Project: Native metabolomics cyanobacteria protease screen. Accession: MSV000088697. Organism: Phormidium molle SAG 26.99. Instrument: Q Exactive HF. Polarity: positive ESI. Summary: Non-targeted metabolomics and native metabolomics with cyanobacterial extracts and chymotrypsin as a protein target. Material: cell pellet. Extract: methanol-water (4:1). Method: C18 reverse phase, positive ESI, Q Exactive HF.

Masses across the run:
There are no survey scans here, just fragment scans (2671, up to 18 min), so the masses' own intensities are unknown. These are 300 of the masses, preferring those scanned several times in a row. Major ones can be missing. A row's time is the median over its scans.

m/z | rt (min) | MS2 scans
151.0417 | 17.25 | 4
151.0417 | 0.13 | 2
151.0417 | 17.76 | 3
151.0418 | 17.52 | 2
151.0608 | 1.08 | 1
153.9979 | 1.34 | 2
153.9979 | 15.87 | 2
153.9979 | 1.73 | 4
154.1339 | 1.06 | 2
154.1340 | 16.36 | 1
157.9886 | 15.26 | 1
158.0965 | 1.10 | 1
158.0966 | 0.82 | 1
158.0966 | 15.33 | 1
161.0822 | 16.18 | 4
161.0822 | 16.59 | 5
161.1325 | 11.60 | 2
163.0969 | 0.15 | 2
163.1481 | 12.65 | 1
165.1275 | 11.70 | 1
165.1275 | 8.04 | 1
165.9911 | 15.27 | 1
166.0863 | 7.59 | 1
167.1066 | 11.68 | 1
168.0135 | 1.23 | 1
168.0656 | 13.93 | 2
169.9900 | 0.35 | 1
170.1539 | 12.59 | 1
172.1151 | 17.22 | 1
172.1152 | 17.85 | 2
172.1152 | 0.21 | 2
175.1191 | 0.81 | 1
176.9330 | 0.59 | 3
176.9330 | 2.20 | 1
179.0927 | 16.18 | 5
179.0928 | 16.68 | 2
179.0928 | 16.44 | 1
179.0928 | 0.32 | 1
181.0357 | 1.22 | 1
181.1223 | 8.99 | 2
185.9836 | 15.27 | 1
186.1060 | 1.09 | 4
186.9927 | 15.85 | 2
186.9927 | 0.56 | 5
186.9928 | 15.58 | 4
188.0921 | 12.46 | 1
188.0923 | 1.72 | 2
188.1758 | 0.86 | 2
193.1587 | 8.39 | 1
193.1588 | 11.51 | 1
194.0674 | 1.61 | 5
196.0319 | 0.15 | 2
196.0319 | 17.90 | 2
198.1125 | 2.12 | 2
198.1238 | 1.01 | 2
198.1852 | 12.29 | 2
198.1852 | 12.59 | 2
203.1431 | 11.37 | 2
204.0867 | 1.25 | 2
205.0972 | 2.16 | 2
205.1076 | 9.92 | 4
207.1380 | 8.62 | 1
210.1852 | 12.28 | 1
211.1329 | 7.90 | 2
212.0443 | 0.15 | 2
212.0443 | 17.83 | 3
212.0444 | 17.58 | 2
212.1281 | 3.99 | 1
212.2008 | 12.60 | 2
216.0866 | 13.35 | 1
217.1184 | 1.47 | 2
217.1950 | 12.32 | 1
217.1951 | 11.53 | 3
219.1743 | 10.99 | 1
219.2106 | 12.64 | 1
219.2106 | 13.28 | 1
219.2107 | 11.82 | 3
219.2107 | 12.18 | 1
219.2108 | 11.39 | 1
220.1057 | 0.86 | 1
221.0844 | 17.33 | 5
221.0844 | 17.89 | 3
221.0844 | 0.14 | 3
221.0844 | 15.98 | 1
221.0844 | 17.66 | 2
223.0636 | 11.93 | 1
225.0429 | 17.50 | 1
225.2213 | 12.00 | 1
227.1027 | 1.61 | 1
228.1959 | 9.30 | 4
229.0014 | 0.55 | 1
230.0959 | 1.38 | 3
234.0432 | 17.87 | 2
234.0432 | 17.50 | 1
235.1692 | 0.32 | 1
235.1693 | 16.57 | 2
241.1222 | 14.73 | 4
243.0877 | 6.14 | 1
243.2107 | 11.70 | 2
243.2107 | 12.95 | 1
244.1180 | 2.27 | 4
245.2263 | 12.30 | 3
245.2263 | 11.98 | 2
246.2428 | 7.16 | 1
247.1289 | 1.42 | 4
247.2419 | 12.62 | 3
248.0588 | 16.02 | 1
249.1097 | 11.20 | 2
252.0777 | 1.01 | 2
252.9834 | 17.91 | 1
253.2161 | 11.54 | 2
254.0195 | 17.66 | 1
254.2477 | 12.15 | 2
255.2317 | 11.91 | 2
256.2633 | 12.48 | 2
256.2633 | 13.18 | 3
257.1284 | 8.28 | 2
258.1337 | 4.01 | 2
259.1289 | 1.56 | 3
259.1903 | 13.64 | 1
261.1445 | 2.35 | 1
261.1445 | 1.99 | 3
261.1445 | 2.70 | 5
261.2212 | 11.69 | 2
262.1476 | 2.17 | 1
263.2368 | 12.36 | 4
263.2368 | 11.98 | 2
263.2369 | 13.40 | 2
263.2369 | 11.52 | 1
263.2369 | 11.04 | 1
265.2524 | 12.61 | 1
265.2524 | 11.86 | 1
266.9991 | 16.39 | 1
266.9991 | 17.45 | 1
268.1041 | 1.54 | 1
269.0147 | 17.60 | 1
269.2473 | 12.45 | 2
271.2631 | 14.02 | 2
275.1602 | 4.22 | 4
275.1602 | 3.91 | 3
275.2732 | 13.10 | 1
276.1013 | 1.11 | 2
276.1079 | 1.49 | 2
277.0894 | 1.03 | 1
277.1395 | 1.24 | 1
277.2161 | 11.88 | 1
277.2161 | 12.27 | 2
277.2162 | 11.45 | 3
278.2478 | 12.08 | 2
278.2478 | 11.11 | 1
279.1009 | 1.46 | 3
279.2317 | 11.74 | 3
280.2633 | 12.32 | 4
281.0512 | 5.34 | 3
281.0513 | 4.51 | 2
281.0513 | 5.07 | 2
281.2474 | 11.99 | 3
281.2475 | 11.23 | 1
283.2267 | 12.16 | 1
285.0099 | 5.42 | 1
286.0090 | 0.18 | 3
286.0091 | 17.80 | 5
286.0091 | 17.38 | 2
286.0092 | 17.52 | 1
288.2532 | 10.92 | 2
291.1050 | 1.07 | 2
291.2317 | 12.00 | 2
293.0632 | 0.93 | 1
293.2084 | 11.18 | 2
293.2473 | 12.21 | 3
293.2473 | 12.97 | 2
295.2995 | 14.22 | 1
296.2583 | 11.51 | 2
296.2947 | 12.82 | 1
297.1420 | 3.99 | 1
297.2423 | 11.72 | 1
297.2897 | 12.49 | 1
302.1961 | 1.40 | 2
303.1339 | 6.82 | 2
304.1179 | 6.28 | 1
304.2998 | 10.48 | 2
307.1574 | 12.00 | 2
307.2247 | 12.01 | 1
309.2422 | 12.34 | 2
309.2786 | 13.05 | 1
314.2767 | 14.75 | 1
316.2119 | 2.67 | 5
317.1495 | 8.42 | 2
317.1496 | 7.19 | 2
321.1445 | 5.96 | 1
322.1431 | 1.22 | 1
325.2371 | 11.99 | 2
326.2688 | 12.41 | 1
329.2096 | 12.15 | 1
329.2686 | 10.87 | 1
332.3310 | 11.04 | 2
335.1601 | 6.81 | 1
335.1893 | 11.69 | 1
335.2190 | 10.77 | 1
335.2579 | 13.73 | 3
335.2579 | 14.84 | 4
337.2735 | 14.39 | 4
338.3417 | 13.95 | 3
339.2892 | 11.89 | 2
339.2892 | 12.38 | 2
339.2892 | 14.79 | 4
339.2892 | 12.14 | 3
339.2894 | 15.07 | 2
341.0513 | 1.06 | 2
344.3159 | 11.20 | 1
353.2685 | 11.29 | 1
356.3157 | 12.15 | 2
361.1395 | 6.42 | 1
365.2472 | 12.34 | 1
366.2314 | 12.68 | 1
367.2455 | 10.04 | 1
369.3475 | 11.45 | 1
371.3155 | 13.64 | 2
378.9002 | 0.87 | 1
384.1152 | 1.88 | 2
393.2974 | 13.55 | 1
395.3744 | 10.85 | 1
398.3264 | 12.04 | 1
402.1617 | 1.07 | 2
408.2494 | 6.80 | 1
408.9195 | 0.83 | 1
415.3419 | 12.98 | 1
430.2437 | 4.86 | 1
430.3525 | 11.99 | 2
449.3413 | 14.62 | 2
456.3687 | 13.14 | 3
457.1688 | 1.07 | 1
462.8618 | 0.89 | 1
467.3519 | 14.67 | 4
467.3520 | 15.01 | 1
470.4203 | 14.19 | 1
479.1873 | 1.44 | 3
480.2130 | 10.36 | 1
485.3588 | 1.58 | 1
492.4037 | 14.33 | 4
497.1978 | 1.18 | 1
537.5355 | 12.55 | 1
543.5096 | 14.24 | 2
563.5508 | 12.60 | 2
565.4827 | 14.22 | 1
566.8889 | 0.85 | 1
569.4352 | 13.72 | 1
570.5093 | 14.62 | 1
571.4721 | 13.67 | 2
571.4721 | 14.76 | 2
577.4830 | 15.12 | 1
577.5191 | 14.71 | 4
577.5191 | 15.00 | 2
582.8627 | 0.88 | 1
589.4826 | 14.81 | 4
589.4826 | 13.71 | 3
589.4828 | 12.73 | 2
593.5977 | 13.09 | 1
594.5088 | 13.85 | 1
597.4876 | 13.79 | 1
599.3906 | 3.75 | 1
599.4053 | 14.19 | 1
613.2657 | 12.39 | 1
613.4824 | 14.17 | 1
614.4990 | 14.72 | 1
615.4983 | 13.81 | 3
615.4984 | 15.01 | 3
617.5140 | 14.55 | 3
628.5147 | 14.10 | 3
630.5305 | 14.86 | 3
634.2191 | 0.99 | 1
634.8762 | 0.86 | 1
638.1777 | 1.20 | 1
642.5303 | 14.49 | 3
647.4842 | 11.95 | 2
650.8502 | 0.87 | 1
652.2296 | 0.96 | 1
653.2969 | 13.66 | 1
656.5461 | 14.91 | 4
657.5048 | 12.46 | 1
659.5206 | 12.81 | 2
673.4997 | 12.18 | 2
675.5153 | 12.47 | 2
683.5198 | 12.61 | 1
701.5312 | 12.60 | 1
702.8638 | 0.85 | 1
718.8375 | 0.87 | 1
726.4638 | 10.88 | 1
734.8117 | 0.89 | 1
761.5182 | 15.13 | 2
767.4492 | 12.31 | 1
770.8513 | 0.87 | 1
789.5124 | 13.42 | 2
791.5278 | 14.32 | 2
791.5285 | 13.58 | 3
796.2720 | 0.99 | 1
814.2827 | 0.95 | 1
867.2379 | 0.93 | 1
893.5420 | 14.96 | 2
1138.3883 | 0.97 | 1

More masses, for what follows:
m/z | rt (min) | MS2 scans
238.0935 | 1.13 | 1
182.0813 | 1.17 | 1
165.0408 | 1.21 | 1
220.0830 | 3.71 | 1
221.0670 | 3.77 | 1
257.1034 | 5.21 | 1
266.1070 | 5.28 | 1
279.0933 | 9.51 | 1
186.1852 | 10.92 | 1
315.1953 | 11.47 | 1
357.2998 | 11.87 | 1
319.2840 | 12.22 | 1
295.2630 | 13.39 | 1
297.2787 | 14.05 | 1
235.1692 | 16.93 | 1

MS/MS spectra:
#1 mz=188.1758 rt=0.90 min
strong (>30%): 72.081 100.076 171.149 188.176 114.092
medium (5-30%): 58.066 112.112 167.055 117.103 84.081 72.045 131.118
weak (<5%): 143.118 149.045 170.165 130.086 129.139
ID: N8-Acetylspermidine, CC(=O)NCCCCNCCCN; C9H21N3O, [M+H]+. No standard was run. Class: Carboximidic acids and derivatives.
Structure candidates for C9H21N3O [M+H]+, most likely first: N8-Acetylspermidine, CC(=O)NCCCCNCCCN (0.95) | none of these (0.05)

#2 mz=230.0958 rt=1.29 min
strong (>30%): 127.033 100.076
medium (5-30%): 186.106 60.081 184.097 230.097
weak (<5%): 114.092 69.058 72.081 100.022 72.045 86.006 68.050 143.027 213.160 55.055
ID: The precursor loses CO2 (carbon dioxide) to 186.106. Marker ions: 60.081 protonated trimethylamine. Tentative: Ergothioneine (C9H16N3O2S, [M]+), C[N+](C)(C)C(Cc1c[nH]c(=S)[nH]1)C(=O)O, or a close isomer.

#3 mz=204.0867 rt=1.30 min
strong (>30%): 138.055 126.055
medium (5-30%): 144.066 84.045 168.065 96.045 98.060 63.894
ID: Assigned ions: 144.066 C6H10NO3+, 138.055 C7H8NO2+, 126.055 C6H8NO2+, 84.045 C4H6NO+. N-acetylglucosamine, C8H15NO6, [M+H-H2O]+, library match (level 2). SMILES CC(O)=NC1C(O)OC(CO)C(O)C1O The spectrum does not separate it from N-Acetyl-D-Mannosamine (CC(O)=NC(C=O)C(O)C(O)C(O)CO).

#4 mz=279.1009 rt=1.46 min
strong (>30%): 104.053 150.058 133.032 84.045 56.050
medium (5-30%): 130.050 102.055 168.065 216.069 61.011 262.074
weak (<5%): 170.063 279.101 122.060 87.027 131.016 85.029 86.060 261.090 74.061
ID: Fragments: 150.058 C5H12NO2S+, 104.053 C4H10NS+. Putatively gamma-Glutamylmethionine (C10H18N2O5S, [M+H]+): CSCCC(N=C(O)CCC(N)C(=O)O)C(=O)O. Compound class: Carboxylic acids and derivatives.

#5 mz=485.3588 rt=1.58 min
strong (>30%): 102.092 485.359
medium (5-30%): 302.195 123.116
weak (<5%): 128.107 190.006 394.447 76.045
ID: Fragment formulas: 128.107 C7H14NO+, 123.116 C9H15+, 102.092 C5H12NO+. [M+H]+ of C26H48N2O6, probably CC1(C)CC(OC(=O)CCC(=O)OC2CC(C)(C)N(CCO)C(C)(C)C2)CC(C)(C)N1CCO. Class: Piperidines.
Structure candidates for C26H48N2O6 [M+H]+, most likely first: CC1(C)CC(OC(=O)CCC(=O)OC2CC(C)(C)N(CCO)C(C)(C)C2)CC(C)(C)N1CCO (0.71) | CCON1C(C)(C)CC(OC(=O)CCC(=O)OC2CC(C)(C)N(OCC)C(C)(C)C2)CC1(C)C (0.04) | none of these (0.25)

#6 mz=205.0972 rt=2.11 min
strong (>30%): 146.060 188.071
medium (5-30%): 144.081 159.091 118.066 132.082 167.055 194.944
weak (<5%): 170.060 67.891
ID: Neutral losses: H3N (ammonia) to 188.071. Putatively Tryptophan (C11H12N2O2, [M+H]+): NC(Cc1c[nH]c2ccccc12)C(=O)O Ambiguous: O=C(O)CNCc1c[nH]c2ccccc12 fits too. Belongs to Organoheterocyclic compounds / Indoles and derivatives.

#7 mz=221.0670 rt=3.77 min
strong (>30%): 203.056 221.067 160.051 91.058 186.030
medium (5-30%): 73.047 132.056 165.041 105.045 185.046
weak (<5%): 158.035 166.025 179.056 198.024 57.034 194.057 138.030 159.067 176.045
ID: Fragments: 203.056 C9H7N4O2+, 165.041 C6H5N4O2+, 160.051 C8H6N3O+, 132.056 C7H6N3+. Level 2: 6-propionylpteridine-2,4(1H,3H)-dione | C9H8N4O3 | [M+H]+ | CCC(=O)c1cnc2[nH]c(=O)[nH]c(=O)c2n1. Compound class: Organoheterocyclic compounds > Pteridines and derivatives.

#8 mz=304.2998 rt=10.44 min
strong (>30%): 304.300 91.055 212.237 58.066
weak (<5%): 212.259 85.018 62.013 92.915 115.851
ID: [M]+ of C21H38N: Benzododecinium, CCCCCCCCCCCC[N+](C)(C)Cc1ccccc1, or an isomer much like it. Class: Benzene and substituted derivatives.

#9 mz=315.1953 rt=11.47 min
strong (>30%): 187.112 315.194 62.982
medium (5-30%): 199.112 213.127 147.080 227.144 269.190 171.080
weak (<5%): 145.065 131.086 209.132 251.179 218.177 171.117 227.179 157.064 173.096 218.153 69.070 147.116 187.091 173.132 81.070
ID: Assigned product ions: 213.127 C15H17O+, 199.112 C14H15O+, 187.112 C13H15O+. Tentatively CC(C)c1ccc2c(c1)C(=O)CC1C(C)(C(=O)O)CCCC21C (C20H26O3, [M+H]+). Class: Prenol lipids.
Structure candidates for C20H26O3 [M+H]+, most likely first: CC(C)c1ccc2c(c1)C(=O)CC1C(C)(C(=O)O)CCCC21C (0.66) | CC(C)c1ccc2c(c1)C(=O)CC1C(C)(C)CCCC21C(=O)O (0.06) | CC(C)c1ccc2c(c1)C(=O)CC1C(C)(OC=O)CCCC21C (0.05) | CC(C)c1ccc2c(c1)CC(=O)C1C(C)(C(=O)O)CCCC21C (0.04) | CC(C)c1ccc2c(c1)C(=O)CC1(C)C(C(=O)O)CCCC21C (0.04) | none of these (0.15)

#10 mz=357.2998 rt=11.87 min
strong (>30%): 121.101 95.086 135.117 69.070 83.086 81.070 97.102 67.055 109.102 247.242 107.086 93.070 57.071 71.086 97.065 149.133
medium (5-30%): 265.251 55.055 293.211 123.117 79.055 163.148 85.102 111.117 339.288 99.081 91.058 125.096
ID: Tentatively the lipid MG 18:1 (C21H40O4, [M+H]+).

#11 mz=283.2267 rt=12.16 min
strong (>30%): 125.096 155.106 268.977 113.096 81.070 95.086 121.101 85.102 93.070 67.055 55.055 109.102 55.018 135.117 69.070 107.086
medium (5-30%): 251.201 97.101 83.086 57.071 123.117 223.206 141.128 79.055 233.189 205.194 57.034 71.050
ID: Mass differences fit CH4O to 251.201, C2H4O2 to 223.206. Tentatively the lipid FA 16:2;O methyl ester (C17H30O3, [M+H]+).

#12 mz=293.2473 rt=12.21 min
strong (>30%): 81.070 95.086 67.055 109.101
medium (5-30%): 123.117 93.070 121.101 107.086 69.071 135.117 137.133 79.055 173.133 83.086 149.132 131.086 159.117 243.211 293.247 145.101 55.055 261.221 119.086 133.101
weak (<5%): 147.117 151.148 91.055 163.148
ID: Tentatively the lipid FA 18:3 methyl ester (C19H32O2, [M+H]+).

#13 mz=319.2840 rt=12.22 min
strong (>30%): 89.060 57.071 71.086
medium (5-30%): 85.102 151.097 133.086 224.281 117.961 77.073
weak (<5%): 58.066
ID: Fragment formulas: 151.097 C6H15O4+, 85.102 C6H13+, 71.086 C5H11+, 57.071 C4H9+. Neutral formula C18H38O4 ([M+H]+); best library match Triethylene Glycol Monododecyl Ether, SMILES CCCCCCCCCCCCOCCOCCOCCO. Branching and double-bond position are not determined by this spectrum.

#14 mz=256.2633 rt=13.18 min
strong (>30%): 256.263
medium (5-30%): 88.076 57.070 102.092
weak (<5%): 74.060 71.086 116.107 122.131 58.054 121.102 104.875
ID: C16H33NO, [M+H]+: Palmitamide or an isomer (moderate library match). C(CCCCCCCCCCCCCC)C(N)=O Lipid shorthand: FA 16:0 amide. The spectrum does not place double bonds or branches.

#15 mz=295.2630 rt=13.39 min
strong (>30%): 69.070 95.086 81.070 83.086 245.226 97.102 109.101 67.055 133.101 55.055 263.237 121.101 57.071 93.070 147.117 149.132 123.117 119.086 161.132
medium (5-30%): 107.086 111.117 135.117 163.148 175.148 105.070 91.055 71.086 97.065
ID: Mass differences fit CH4O to 263.237. Tentatively the lipid FA 18:1;O methyl ester (C19H36O3, [M+H-H2O]+).

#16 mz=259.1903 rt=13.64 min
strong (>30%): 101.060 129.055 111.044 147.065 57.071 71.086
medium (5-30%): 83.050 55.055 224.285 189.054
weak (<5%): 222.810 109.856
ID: [M+H]+ of C14H26O4; probably Mono(2-ethylhexyl) adipate, CCCCC(CC)COC(=O)CCCCC(=O)O or a near isomer. Class: Fatty Acyls.
Structure candidates for C14H26O4 [M+H]+, most likely first: Mono(2-ethylhexyl) adipate, CCCCC(CC)COC(=O)CCCCC(=O)O (0.40) | Diisobutyl adipate, CC(C)COC(=O)CCCCC(=O)OCC(C)C (0.04) | none of these (0.56)

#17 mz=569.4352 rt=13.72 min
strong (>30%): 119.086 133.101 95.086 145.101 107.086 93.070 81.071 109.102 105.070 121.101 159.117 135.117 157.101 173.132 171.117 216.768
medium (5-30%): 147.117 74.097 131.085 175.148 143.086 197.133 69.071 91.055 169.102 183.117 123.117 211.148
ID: [M+H]+ of C40H56O2; probably Zeaxanthin, CC(C=CC=C(C)C=CC1=C(C)CC(O)CC1(C)C)=CC=CC=C(C)C=CC=C(C)C=CC1=C(C)CC(O)CC1(C)C or a near isomer. Class: Prenol lipids.
Structure candidates for C40H56O2 [M+H]+, most likely first: Zeaxanthin, CC(C=CC=C(C)C=CC1=C(C)CC(O)CC1(C)C)=CC=CC=C(C)C=CC=C(C)C=CC1=C(C)CC(O)CC1(C)C (0.43) | Isozeaxanthin, CC(C=CC=C(C)C=CC1=C(C)C(O)CCC1(C)C)=CC=CC=C(C)C=CC=C(C)C=CC1=C(C)C(O)CCC1(C)C (0.03) | none of these (0.54)

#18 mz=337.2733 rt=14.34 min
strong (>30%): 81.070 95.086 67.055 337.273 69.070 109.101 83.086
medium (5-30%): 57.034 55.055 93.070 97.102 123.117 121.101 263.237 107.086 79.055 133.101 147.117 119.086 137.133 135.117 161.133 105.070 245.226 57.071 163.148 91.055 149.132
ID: Lipid MG 18:2 (C21H38O4, [M+H-H2O]+); chains and positions are not fixed.

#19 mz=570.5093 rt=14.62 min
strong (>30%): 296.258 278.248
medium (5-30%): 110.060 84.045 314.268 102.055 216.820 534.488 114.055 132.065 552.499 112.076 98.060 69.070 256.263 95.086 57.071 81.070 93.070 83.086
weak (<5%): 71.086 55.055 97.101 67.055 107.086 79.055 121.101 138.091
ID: Tentatively the lipid Cer 34:1;O4 (C34H67NO5, [M+H]+).

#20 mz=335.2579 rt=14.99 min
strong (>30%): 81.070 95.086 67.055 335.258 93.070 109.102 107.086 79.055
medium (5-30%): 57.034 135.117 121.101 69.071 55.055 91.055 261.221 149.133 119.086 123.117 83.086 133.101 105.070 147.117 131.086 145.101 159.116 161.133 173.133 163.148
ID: Tentatively the lipid MG 18:3 (C21H36O4, [M+H-H2O]+).

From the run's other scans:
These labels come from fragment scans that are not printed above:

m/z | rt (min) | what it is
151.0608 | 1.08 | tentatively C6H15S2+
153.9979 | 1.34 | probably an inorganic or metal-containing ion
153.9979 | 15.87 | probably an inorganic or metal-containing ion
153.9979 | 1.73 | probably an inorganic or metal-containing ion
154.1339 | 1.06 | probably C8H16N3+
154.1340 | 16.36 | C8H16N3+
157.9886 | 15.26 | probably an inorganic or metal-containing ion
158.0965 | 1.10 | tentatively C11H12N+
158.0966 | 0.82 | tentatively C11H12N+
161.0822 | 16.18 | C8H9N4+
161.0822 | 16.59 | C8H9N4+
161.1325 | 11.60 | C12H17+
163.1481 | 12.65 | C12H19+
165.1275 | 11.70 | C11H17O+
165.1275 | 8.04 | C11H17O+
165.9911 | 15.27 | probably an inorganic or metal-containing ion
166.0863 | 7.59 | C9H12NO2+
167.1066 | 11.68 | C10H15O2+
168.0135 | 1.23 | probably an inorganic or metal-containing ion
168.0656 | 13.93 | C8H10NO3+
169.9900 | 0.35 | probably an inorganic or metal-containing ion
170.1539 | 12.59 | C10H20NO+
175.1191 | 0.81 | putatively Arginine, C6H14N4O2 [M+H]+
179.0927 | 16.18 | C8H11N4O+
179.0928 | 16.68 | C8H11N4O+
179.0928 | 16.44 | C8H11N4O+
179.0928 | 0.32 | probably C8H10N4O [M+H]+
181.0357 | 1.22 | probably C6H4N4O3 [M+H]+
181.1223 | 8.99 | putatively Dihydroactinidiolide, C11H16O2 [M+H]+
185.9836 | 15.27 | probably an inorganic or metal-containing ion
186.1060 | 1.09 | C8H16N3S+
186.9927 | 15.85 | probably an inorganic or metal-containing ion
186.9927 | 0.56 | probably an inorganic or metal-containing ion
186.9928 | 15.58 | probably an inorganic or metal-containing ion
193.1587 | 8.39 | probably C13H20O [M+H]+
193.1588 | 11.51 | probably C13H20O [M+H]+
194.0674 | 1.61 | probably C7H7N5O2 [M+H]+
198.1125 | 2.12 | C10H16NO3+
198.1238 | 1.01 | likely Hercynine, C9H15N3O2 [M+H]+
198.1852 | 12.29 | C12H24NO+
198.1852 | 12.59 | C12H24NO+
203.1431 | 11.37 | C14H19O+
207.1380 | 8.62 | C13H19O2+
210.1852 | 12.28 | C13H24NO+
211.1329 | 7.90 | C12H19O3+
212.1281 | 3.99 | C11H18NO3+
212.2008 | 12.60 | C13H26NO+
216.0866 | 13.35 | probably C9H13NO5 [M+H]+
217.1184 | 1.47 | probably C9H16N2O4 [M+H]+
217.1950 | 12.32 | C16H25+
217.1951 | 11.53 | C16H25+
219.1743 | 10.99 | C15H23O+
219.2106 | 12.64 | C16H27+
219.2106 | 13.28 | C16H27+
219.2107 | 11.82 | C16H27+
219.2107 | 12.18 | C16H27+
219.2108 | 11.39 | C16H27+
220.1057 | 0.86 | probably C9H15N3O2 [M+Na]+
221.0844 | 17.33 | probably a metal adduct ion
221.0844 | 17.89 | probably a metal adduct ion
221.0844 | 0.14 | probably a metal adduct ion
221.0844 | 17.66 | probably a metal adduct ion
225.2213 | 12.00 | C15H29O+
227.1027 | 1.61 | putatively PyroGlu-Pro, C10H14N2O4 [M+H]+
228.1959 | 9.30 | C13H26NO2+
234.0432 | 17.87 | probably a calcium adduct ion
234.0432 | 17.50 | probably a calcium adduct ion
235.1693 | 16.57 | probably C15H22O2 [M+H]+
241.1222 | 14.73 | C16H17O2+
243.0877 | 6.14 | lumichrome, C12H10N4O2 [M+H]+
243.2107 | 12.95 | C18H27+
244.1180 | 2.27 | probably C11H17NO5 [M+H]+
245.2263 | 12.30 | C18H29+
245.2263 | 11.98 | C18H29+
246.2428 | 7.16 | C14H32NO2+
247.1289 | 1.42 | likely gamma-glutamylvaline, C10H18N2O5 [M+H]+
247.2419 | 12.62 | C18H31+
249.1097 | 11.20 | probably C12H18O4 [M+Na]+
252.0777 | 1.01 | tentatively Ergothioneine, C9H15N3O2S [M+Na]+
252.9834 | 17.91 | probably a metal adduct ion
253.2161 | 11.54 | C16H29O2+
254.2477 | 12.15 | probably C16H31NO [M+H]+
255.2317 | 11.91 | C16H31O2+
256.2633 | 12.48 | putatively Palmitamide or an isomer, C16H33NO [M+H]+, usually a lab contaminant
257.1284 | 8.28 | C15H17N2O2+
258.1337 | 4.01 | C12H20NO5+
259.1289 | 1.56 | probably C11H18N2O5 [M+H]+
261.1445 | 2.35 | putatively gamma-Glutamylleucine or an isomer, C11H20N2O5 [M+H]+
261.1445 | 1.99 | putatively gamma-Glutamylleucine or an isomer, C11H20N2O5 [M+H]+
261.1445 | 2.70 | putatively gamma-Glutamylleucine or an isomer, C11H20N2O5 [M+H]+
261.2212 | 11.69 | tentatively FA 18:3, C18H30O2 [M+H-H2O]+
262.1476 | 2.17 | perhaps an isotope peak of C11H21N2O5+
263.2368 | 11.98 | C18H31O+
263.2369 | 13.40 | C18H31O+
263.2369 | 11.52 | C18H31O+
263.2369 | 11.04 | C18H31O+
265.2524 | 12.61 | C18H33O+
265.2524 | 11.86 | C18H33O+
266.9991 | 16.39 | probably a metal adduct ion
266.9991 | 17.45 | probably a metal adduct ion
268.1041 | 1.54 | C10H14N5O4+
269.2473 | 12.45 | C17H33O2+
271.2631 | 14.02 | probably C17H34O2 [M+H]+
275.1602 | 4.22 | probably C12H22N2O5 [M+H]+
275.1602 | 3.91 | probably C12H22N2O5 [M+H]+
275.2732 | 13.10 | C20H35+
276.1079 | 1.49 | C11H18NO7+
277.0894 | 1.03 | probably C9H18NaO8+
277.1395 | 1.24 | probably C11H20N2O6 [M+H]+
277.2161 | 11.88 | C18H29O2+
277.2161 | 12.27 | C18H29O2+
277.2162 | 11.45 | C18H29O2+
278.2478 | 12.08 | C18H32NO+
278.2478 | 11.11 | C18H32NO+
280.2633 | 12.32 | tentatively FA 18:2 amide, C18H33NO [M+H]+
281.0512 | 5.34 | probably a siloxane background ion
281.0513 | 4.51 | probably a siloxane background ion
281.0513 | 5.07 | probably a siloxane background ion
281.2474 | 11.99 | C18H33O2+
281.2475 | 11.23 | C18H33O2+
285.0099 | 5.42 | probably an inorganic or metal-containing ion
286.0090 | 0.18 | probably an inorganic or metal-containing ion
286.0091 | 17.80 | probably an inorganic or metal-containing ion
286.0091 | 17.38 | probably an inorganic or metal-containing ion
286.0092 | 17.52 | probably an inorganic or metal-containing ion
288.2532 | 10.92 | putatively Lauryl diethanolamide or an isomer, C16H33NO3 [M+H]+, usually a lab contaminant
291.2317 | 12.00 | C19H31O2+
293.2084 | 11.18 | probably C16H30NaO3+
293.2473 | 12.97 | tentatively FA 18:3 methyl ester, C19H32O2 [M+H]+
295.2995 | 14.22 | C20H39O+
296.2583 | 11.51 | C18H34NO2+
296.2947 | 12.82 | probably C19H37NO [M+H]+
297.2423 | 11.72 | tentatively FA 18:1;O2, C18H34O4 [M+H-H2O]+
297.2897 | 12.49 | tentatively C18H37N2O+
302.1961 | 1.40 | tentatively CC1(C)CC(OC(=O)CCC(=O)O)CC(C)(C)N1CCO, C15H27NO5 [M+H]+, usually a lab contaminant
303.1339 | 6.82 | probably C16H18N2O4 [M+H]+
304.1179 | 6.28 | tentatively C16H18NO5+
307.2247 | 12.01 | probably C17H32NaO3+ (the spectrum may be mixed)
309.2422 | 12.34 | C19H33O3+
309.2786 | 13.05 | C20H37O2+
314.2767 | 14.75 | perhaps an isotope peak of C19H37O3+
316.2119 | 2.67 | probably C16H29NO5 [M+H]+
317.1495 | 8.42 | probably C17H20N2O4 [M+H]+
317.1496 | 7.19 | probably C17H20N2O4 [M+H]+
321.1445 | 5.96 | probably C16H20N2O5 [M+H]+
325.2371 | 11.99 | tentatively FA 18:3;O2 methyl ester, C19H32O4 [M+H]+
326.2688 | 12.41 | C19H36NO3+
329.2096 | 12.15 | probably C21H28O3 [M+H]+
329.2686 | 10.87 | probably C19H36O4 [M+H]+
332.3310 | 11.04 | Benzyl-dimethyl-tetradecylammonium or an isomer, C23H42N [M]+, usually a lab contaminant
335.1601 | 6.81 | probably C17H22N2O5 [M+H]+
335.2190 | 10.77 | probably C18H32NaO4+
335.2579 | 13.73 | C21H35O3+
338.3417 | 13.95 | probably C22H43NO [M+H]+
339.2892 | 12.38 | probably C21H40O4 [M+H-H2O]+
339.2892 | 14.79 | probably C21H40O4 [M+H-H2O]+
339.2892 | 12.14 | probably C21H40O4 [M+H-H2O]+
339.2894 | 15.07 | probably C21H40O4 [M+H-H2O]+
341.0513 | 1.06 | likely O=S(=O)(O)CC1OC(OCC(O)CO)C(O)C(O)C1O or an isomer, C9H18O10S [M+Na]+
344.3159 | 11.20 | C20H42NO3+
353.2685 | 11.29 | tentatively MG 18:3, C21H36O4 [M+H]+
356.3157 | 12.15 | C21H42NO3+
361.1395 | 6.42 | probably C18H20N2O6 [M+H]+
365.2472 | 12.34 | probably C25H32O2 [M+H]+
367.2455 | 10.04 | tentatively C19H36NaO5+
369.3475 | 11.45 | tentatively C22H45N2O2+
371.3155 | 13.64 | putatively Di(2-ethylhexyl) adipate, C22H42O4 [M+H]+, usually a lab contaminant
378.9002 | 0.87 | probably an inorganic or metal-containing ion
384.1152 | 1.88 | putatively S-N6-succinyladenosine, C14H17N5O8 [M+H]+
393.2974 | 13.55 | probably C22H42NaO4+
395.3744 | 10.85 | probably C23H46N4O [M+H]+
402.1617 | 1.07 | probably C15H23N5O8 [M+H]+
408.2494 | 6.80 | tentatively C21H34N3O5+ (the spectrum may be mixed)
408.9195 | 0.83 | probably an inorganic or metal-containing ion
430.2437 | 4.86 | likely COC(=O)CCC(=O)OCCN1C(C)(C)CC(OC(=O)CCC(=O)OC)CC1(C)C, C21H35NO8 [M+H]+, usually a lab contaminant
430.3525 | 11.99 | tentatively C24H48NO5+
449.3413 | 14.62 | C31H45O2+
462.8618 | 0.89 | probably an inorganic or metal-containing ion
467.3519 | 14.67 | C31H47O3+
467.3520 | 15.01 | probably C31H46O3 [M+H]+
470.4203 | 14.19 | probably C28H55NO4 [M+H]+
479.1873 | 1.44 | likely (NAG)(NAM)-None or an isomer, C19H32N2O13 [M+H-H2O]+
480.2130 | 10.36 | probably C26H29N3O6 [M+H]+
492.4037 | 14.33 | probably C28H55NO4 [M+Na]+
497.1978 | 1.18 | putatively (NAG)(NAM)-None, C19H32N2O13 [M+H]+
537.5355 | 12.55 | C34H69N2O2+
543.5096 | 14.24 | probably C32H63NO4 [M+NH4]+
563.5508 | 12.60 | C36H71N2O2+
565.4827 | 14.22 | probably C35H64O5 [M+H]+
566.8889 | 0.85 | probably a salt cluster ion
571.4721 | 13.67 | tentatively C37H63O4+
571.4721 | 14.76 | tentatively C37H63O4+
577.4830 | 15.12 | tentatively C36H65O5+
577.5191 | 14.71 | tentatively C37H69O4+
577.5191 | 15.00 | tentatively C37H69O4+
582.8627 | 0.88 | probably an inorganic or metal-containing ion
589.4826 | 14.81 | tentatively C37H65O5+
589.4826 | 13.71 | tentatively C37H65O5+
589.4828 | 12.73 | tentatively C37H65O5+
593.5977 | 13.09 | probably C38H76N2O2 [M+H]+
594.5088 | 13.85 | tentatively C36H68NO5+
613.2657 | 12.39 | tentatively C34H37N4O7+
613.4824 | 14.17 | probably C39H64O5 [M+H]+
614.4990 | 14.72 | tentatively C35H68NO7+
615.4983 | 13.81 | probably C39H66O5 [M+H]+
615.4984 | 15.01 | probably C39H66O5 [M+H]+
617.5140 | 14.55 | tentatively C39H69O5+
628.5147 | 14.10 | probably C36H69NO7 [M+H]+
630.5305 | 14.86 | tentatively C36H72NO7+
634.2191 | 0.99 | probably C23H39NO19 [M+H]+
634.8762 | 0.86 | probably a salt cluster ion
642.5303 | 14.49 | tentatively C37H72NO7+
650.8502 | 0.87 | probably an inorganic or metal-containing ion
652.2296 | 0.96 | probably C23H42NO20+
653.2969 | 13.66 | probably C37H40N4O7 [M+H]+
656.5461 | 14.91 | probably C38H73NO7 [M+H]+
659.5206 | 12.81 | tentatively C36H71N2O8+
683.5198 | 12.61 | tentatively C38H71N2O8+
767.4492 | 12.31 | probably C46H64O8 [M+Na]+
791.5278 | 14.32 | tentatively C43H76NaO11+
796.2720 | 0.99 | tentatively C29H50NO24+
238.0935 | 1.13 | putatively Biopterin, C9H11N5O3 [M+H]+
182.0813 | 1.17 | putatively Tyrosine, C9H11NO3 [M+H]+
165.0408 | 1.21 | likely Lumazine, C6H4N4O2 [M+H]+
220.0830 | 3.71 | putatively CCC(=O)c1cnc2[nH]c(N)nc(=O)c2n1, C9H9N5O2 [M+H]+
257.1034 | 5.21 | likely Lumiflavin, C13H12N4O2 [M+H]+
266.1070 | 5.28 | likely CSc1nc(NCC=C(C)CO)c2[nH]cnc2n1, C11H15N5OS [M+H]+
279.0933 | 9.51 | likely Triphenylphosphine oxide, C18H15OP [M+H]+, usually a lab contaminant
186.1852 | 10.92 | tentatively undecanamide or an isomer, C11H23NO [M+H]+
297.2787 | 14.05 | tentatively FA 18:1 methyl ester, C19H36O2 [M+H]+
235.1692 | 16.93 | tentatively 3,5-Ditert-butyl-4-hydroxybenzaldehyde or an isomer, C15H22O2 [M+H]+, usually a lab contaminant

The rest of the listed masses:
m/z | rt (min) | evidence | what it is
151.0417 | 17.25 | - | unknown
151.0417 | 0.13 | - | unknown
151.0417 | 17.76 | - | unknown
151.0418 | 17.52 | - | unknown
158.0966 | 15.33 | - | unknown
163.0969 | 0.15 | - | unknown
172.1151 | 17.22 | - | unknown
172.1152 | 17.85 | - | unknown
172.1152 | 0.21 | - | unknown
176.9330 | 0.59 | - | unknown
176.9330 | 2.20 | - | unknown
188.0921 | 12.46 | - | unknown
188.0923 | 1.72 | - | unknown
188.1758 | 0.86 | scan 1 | N8-Acetylspermidine, C9H21N3O [M+H]+
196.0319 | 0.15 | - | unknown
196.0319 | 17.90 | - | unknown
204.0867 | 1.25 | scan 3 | putatively N-acetylglucosamine or an isomer, C8H15NO6 [M+H-H2O]+
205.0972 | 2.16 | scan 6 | putatively Tryptophan or an isomer, C11H12N2O2 [M+H]+
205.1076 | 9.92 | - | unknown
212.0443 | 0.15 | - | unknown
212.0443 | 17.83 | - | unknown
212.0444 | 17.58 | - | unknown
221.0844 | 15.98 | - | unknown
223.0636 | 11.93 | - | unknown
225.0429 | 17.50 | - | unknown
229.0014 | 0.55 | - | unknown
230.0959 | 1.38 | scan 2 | tentatively Ergothioneine or an isomer, C9H16N3O2S [M]+
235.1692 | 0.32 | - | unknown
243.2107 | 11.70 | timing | probably [M+H-2H2O]+ of the molecule that gives 261.2212 (tentatively FA 18:3)
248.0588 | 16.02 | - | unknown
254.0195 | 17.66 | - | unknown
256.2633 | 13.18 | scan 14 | tentatively Palmitamide or an isomer, C16H33NO [M+H]+, usually a lab contaminant
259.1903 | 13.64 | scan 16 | likely Mono(2-ethylhexyl) adipate or an isomer, C14H26O4 [M+H]+, usually a lab contaminant
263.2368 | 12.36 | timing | probably [M+H-NH3]+ of the molecule that gives 280.2633 (tentatively FA 18:2 amide)
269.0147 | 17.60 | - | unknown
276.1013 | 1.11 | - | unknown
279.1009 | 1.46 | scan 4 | putatively gamma-Glutamylmethionine, C10H18N2O5S [M+H]+
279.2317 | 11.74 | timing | probably [M+H]+ of the molecule that gives 261.2212 (tentatively FA 18:3)
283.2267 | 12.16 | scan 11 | tentatively FA 16:2;O methyl ester, C17H30O3 [M+H]+
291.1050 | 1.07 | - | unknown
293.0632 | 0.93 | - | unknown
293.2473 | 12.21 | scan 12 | tentatively FA 18:3 methyl ester, C19H32O2 [M+H]+
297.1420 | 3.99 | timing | probably [M+Na]+ of the molecule that gives 275.1602 (C12H22N2O5)
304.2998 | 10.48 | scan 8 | Benzododecinium or an isomer, C21H38N [M]+, usually a lab contaminant
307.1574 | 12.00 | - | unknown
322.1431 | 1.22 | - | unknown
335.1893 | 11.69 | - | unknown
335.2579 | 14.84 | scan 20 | tentatively MG 18:3, C21H36O4 [M+H-H2O]+
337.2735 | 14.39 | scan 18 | MG 18:2, C21H38O4 [M+H-H2O]+
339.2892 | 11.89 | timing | probably [M+H-H2O]+ of the molecule that gives 357.2998 (tentatively MG 18:1)
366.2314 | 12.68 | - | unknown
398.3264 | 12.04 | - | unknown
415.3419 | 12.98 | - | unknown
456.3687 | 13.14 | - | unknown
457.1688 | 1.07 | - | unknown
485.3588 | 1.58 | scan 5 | likely CC1(C)CC(OC(=O)CCC(=O)OC2CC(C)(C)N(CCO)C(C)(C)C2)CC(C)(C)N1CCO, C26H48N2O6 [M+H]+, usually a lab contaminant
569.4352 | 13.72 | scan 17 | likely Zeaxanthin or an isomer, C40H56O2 [M+H]+
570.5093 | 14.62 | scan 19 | tentatively Cer 34:1;O4, C34H67NO5 [M+H]+
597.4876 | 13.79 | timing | probably [M+H-H2O]+ of the molecule that gives 615.4983 (C39H66O5)
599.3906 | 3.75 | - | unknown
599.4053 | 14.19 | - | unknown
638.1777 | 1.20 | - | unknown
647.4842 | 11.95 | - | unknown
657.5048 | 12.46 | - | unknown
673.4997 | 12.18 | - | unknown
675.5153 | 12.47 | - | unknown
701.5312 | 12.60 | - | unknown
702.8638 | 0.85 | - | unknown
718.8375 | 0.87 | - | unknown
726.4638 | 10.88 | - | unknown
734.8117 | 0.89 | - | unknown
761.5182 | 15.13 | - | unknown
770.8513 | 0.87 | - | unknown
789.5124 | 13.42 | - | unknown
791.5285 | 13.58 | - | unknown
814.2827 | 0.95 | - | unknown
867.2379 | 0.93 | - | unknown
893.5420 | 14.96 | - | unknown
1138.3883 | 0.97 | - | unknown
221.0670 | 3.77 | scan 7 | putatively 6-propionylpteridine-2,4(1H,3H)-dione, C9H8N4O3 [M+H]+
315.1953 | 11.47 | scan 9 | tentatively CC(C)c1ccc2c(c1)C(=O)CC1C(C)(C(=O)O)CCCC21C, C20H26O3 [M+H]+
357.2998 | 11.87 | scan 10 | tentatively MG 18:1, C21H40O4 [M+H]+
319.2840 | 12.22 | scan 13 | putatively Triethylene Glycol Monododecyl Ether or an isomer, C18H38O4 [M+H]+, usually a lab contaminant
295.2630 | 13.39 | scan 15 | tentatively FA 18:1;O methyl ester, C19H36O3 [M+H-H2O]+

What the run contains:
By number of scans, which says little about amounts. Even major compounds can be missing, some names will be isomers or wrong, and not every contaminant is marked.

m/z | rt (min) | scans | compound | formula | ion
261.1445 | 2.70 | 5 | putatively gamma-Glutamylleucine or an isomer | C11H20N2O5 | [M+H]+
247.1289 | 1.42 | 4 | likely gamma-glutamylvaline | C10H18N2O5 | [M+H]+
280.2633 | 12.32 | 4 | tentatively FA 18:2 amide | C18H33NO | [M+H]+
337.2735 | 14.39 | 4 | MG 18:2 | C21H38O4 | [M+H-H2O]+
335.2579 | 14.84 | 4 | tentatively MG 18:3 | C21H36O4 | [M+H-H2O]+
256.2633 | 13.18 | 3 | tentatively Palmitamide or an isomer, usually a lab contaminant | C16H33NO | [M+H]+
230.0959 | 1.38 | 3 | tentatively Ergothioneine or an isomer | C9H16N3O2S | [M]+
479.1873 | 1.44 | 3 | likely (NAG)(NAM)-None or an isomer | C19H32N2O13 | [M+H-H2O]+
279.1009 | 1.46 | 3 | putatively gamma-Glutamylmethionine | C10H18N2O5S | [M+H]+
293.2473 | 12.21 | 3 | tentatively FA 18:3 methyl ester | C19H32O2 | [M+H]+
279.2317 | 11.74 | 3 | tentatively FA 18:3 | C18H30O2 | probably [M+H]+
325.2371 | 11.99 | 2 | tentatively FA 18:3;O2 methyl ester | C19H32O4 | [M+H]+
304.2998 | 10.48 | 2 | Benzododecinium or an isomer, usually a lab contaminant | C21H38N | [M]+
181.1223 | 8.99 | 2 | putatively Dihydroactinidiolide | C11H16O2 | [M+H]+
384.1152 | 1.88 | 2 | putatively S-N6-succinyladenosine | C14H17N5O8 | [M+H]+
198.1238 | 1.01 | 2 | likely Hercynine | C9H15N3O2 | [M+H]+
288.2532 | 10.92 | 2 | putatively Lauryl diethanolamide or an isomer, usually a lab contaminant | C16H33NO3 | [M+H]+
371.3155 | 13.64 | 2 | putatively Di(2-ethylhexyl) adipate, usually a lab contaminant | C22H42O4 | [M+H]+
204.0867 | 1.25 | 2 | putatively N-acetylglucosamine or an isomer | C8H15NO6 | [M+H-H2O]+
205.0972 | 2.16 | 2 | putatively Tryptophan or an isomer | C11H12N2O2 | [M+H]+
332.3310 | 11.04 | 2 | Benzyl-dimethyl-tetradecylammonium or an isomer, usually a lab contaminant | C23H42N | [M]+
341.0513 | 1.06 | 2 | likely O=S(=O)(O)CC1OC(OCC(O)CO)C(O)C(O)C1O or an isomer | C9H18O10S | [M+Na]+
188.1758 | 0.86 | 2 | N8-Acetylspermidine | C9H21N3O | [M+H]+
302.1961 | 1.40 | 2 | tentatively CC1(C)CC(OC(=O)CCC(=O)O)CC(C)(C)N1CCO, usually a lab contaminant | C15H27NO5 | [M+H]+
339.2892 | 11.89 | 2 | tentatively MG 18:1 | C21H40O4 | probably [M+H-H2O]+
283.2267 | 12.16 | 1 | tentatively FA 16:2;O methyl ester | C17H30O3 | [M+H]+
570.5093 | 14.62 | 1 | tentatively Cer 34:1;O4 | C34H67NO5 | [M+H]+
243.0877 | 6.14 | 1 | lumichrome | C12H10N4O2 | [M+H]+
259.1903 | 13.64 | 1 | likely Mono(2-ethylhexyl) adipate or an isomer, usually a lab contaminant | C14H26O4 | [M+H]+
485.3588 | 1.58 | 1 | likely CC1(C)CC(OC(=O)CCC(=O)OC2CC(C)(C)N(CCO)C(C)(C)C2)CC(C)(C)N1CCO, usually a lab contaminant | C26H48N2O6 | [M+H]+
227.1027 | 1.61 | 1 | putatively PyroGlu-Pro | C10H14N2O4 | [M+H]+
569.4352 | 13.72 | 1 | likely Zeaxanthin or an isomer | C40H56O2 | [M+H]+
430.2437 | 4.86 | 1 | likely COC(=O)CCC(=O)OCCN1C(C)(C)CC(OC(=O)CCC(=O)OC)CC1(C)C, usually a lab contaminant | C21H35NO8 | [M+H]+
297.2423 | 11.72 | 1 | tentatively FA 18:1;O2 | C18H34O4 | [M+H-H2O]+
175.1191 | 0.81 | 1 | putatively Arginine | C6H14N4O2 | [M+H]+
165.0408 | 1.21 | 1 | likely Lumazine | C6H4N4O2 | [M+H]+
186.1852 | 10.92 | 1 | tentatively undecanamide or an isomer | C11H23NO | [M+H]+
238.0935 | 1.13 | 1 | putatively Biopterin | C9H11N5O3 | [M+H]+
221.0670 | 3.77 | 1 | putatively 6-propionylpteridine-2,4(1H,3H)-dione | C9H8N4O3 | [M+H]+
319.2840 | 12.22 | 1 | putatively Triethylene Glycol Monododecyl Ether or an isomer, usually a lab contaminant | C18H38O4 | [M+H]+
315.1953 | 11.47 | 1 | tentatively CC(C)c1ccc2c(c1)C(=O)CC1C(C)(C(=O)O)CCCC21C | C20H26O3 | [M+H]+
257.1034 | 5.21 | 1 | likely Lumiflavin | C13H12N4O2 | [M+H]+
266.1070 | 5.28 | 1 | likely CSc1nc(NCC=C(C)CO)c2[nH]cnc2n1 | C11H15N5OS | [M+H]+
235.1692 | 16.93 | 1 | tentatively 3,5-Ditert-butyl-4-hydroxybenzaldehyde or an isomer, usually a lab contaminant | C15H22O2 | [M+H]+
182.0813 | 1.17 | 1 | putatively Tyrosine | C9H11NO3 | [M+H]+
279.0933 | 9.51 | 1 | likely Triphenylphosphine oxide, usually a lab contaminant | C18H15OP | [M+H]+
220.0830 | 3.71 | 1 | putatively CCC(=O)c1cnc2[nH]c(N)nc(=O)c2n1 | C9H9N5O2 | [M+H]+
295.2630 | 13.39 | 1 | tentatively FA 18:1;O methyl ester | C19H36O3 | [M+H-H2O]+
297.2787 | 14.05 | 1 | tentatively FA 18:1 methyl ester | C19H36O2 | [M+H]+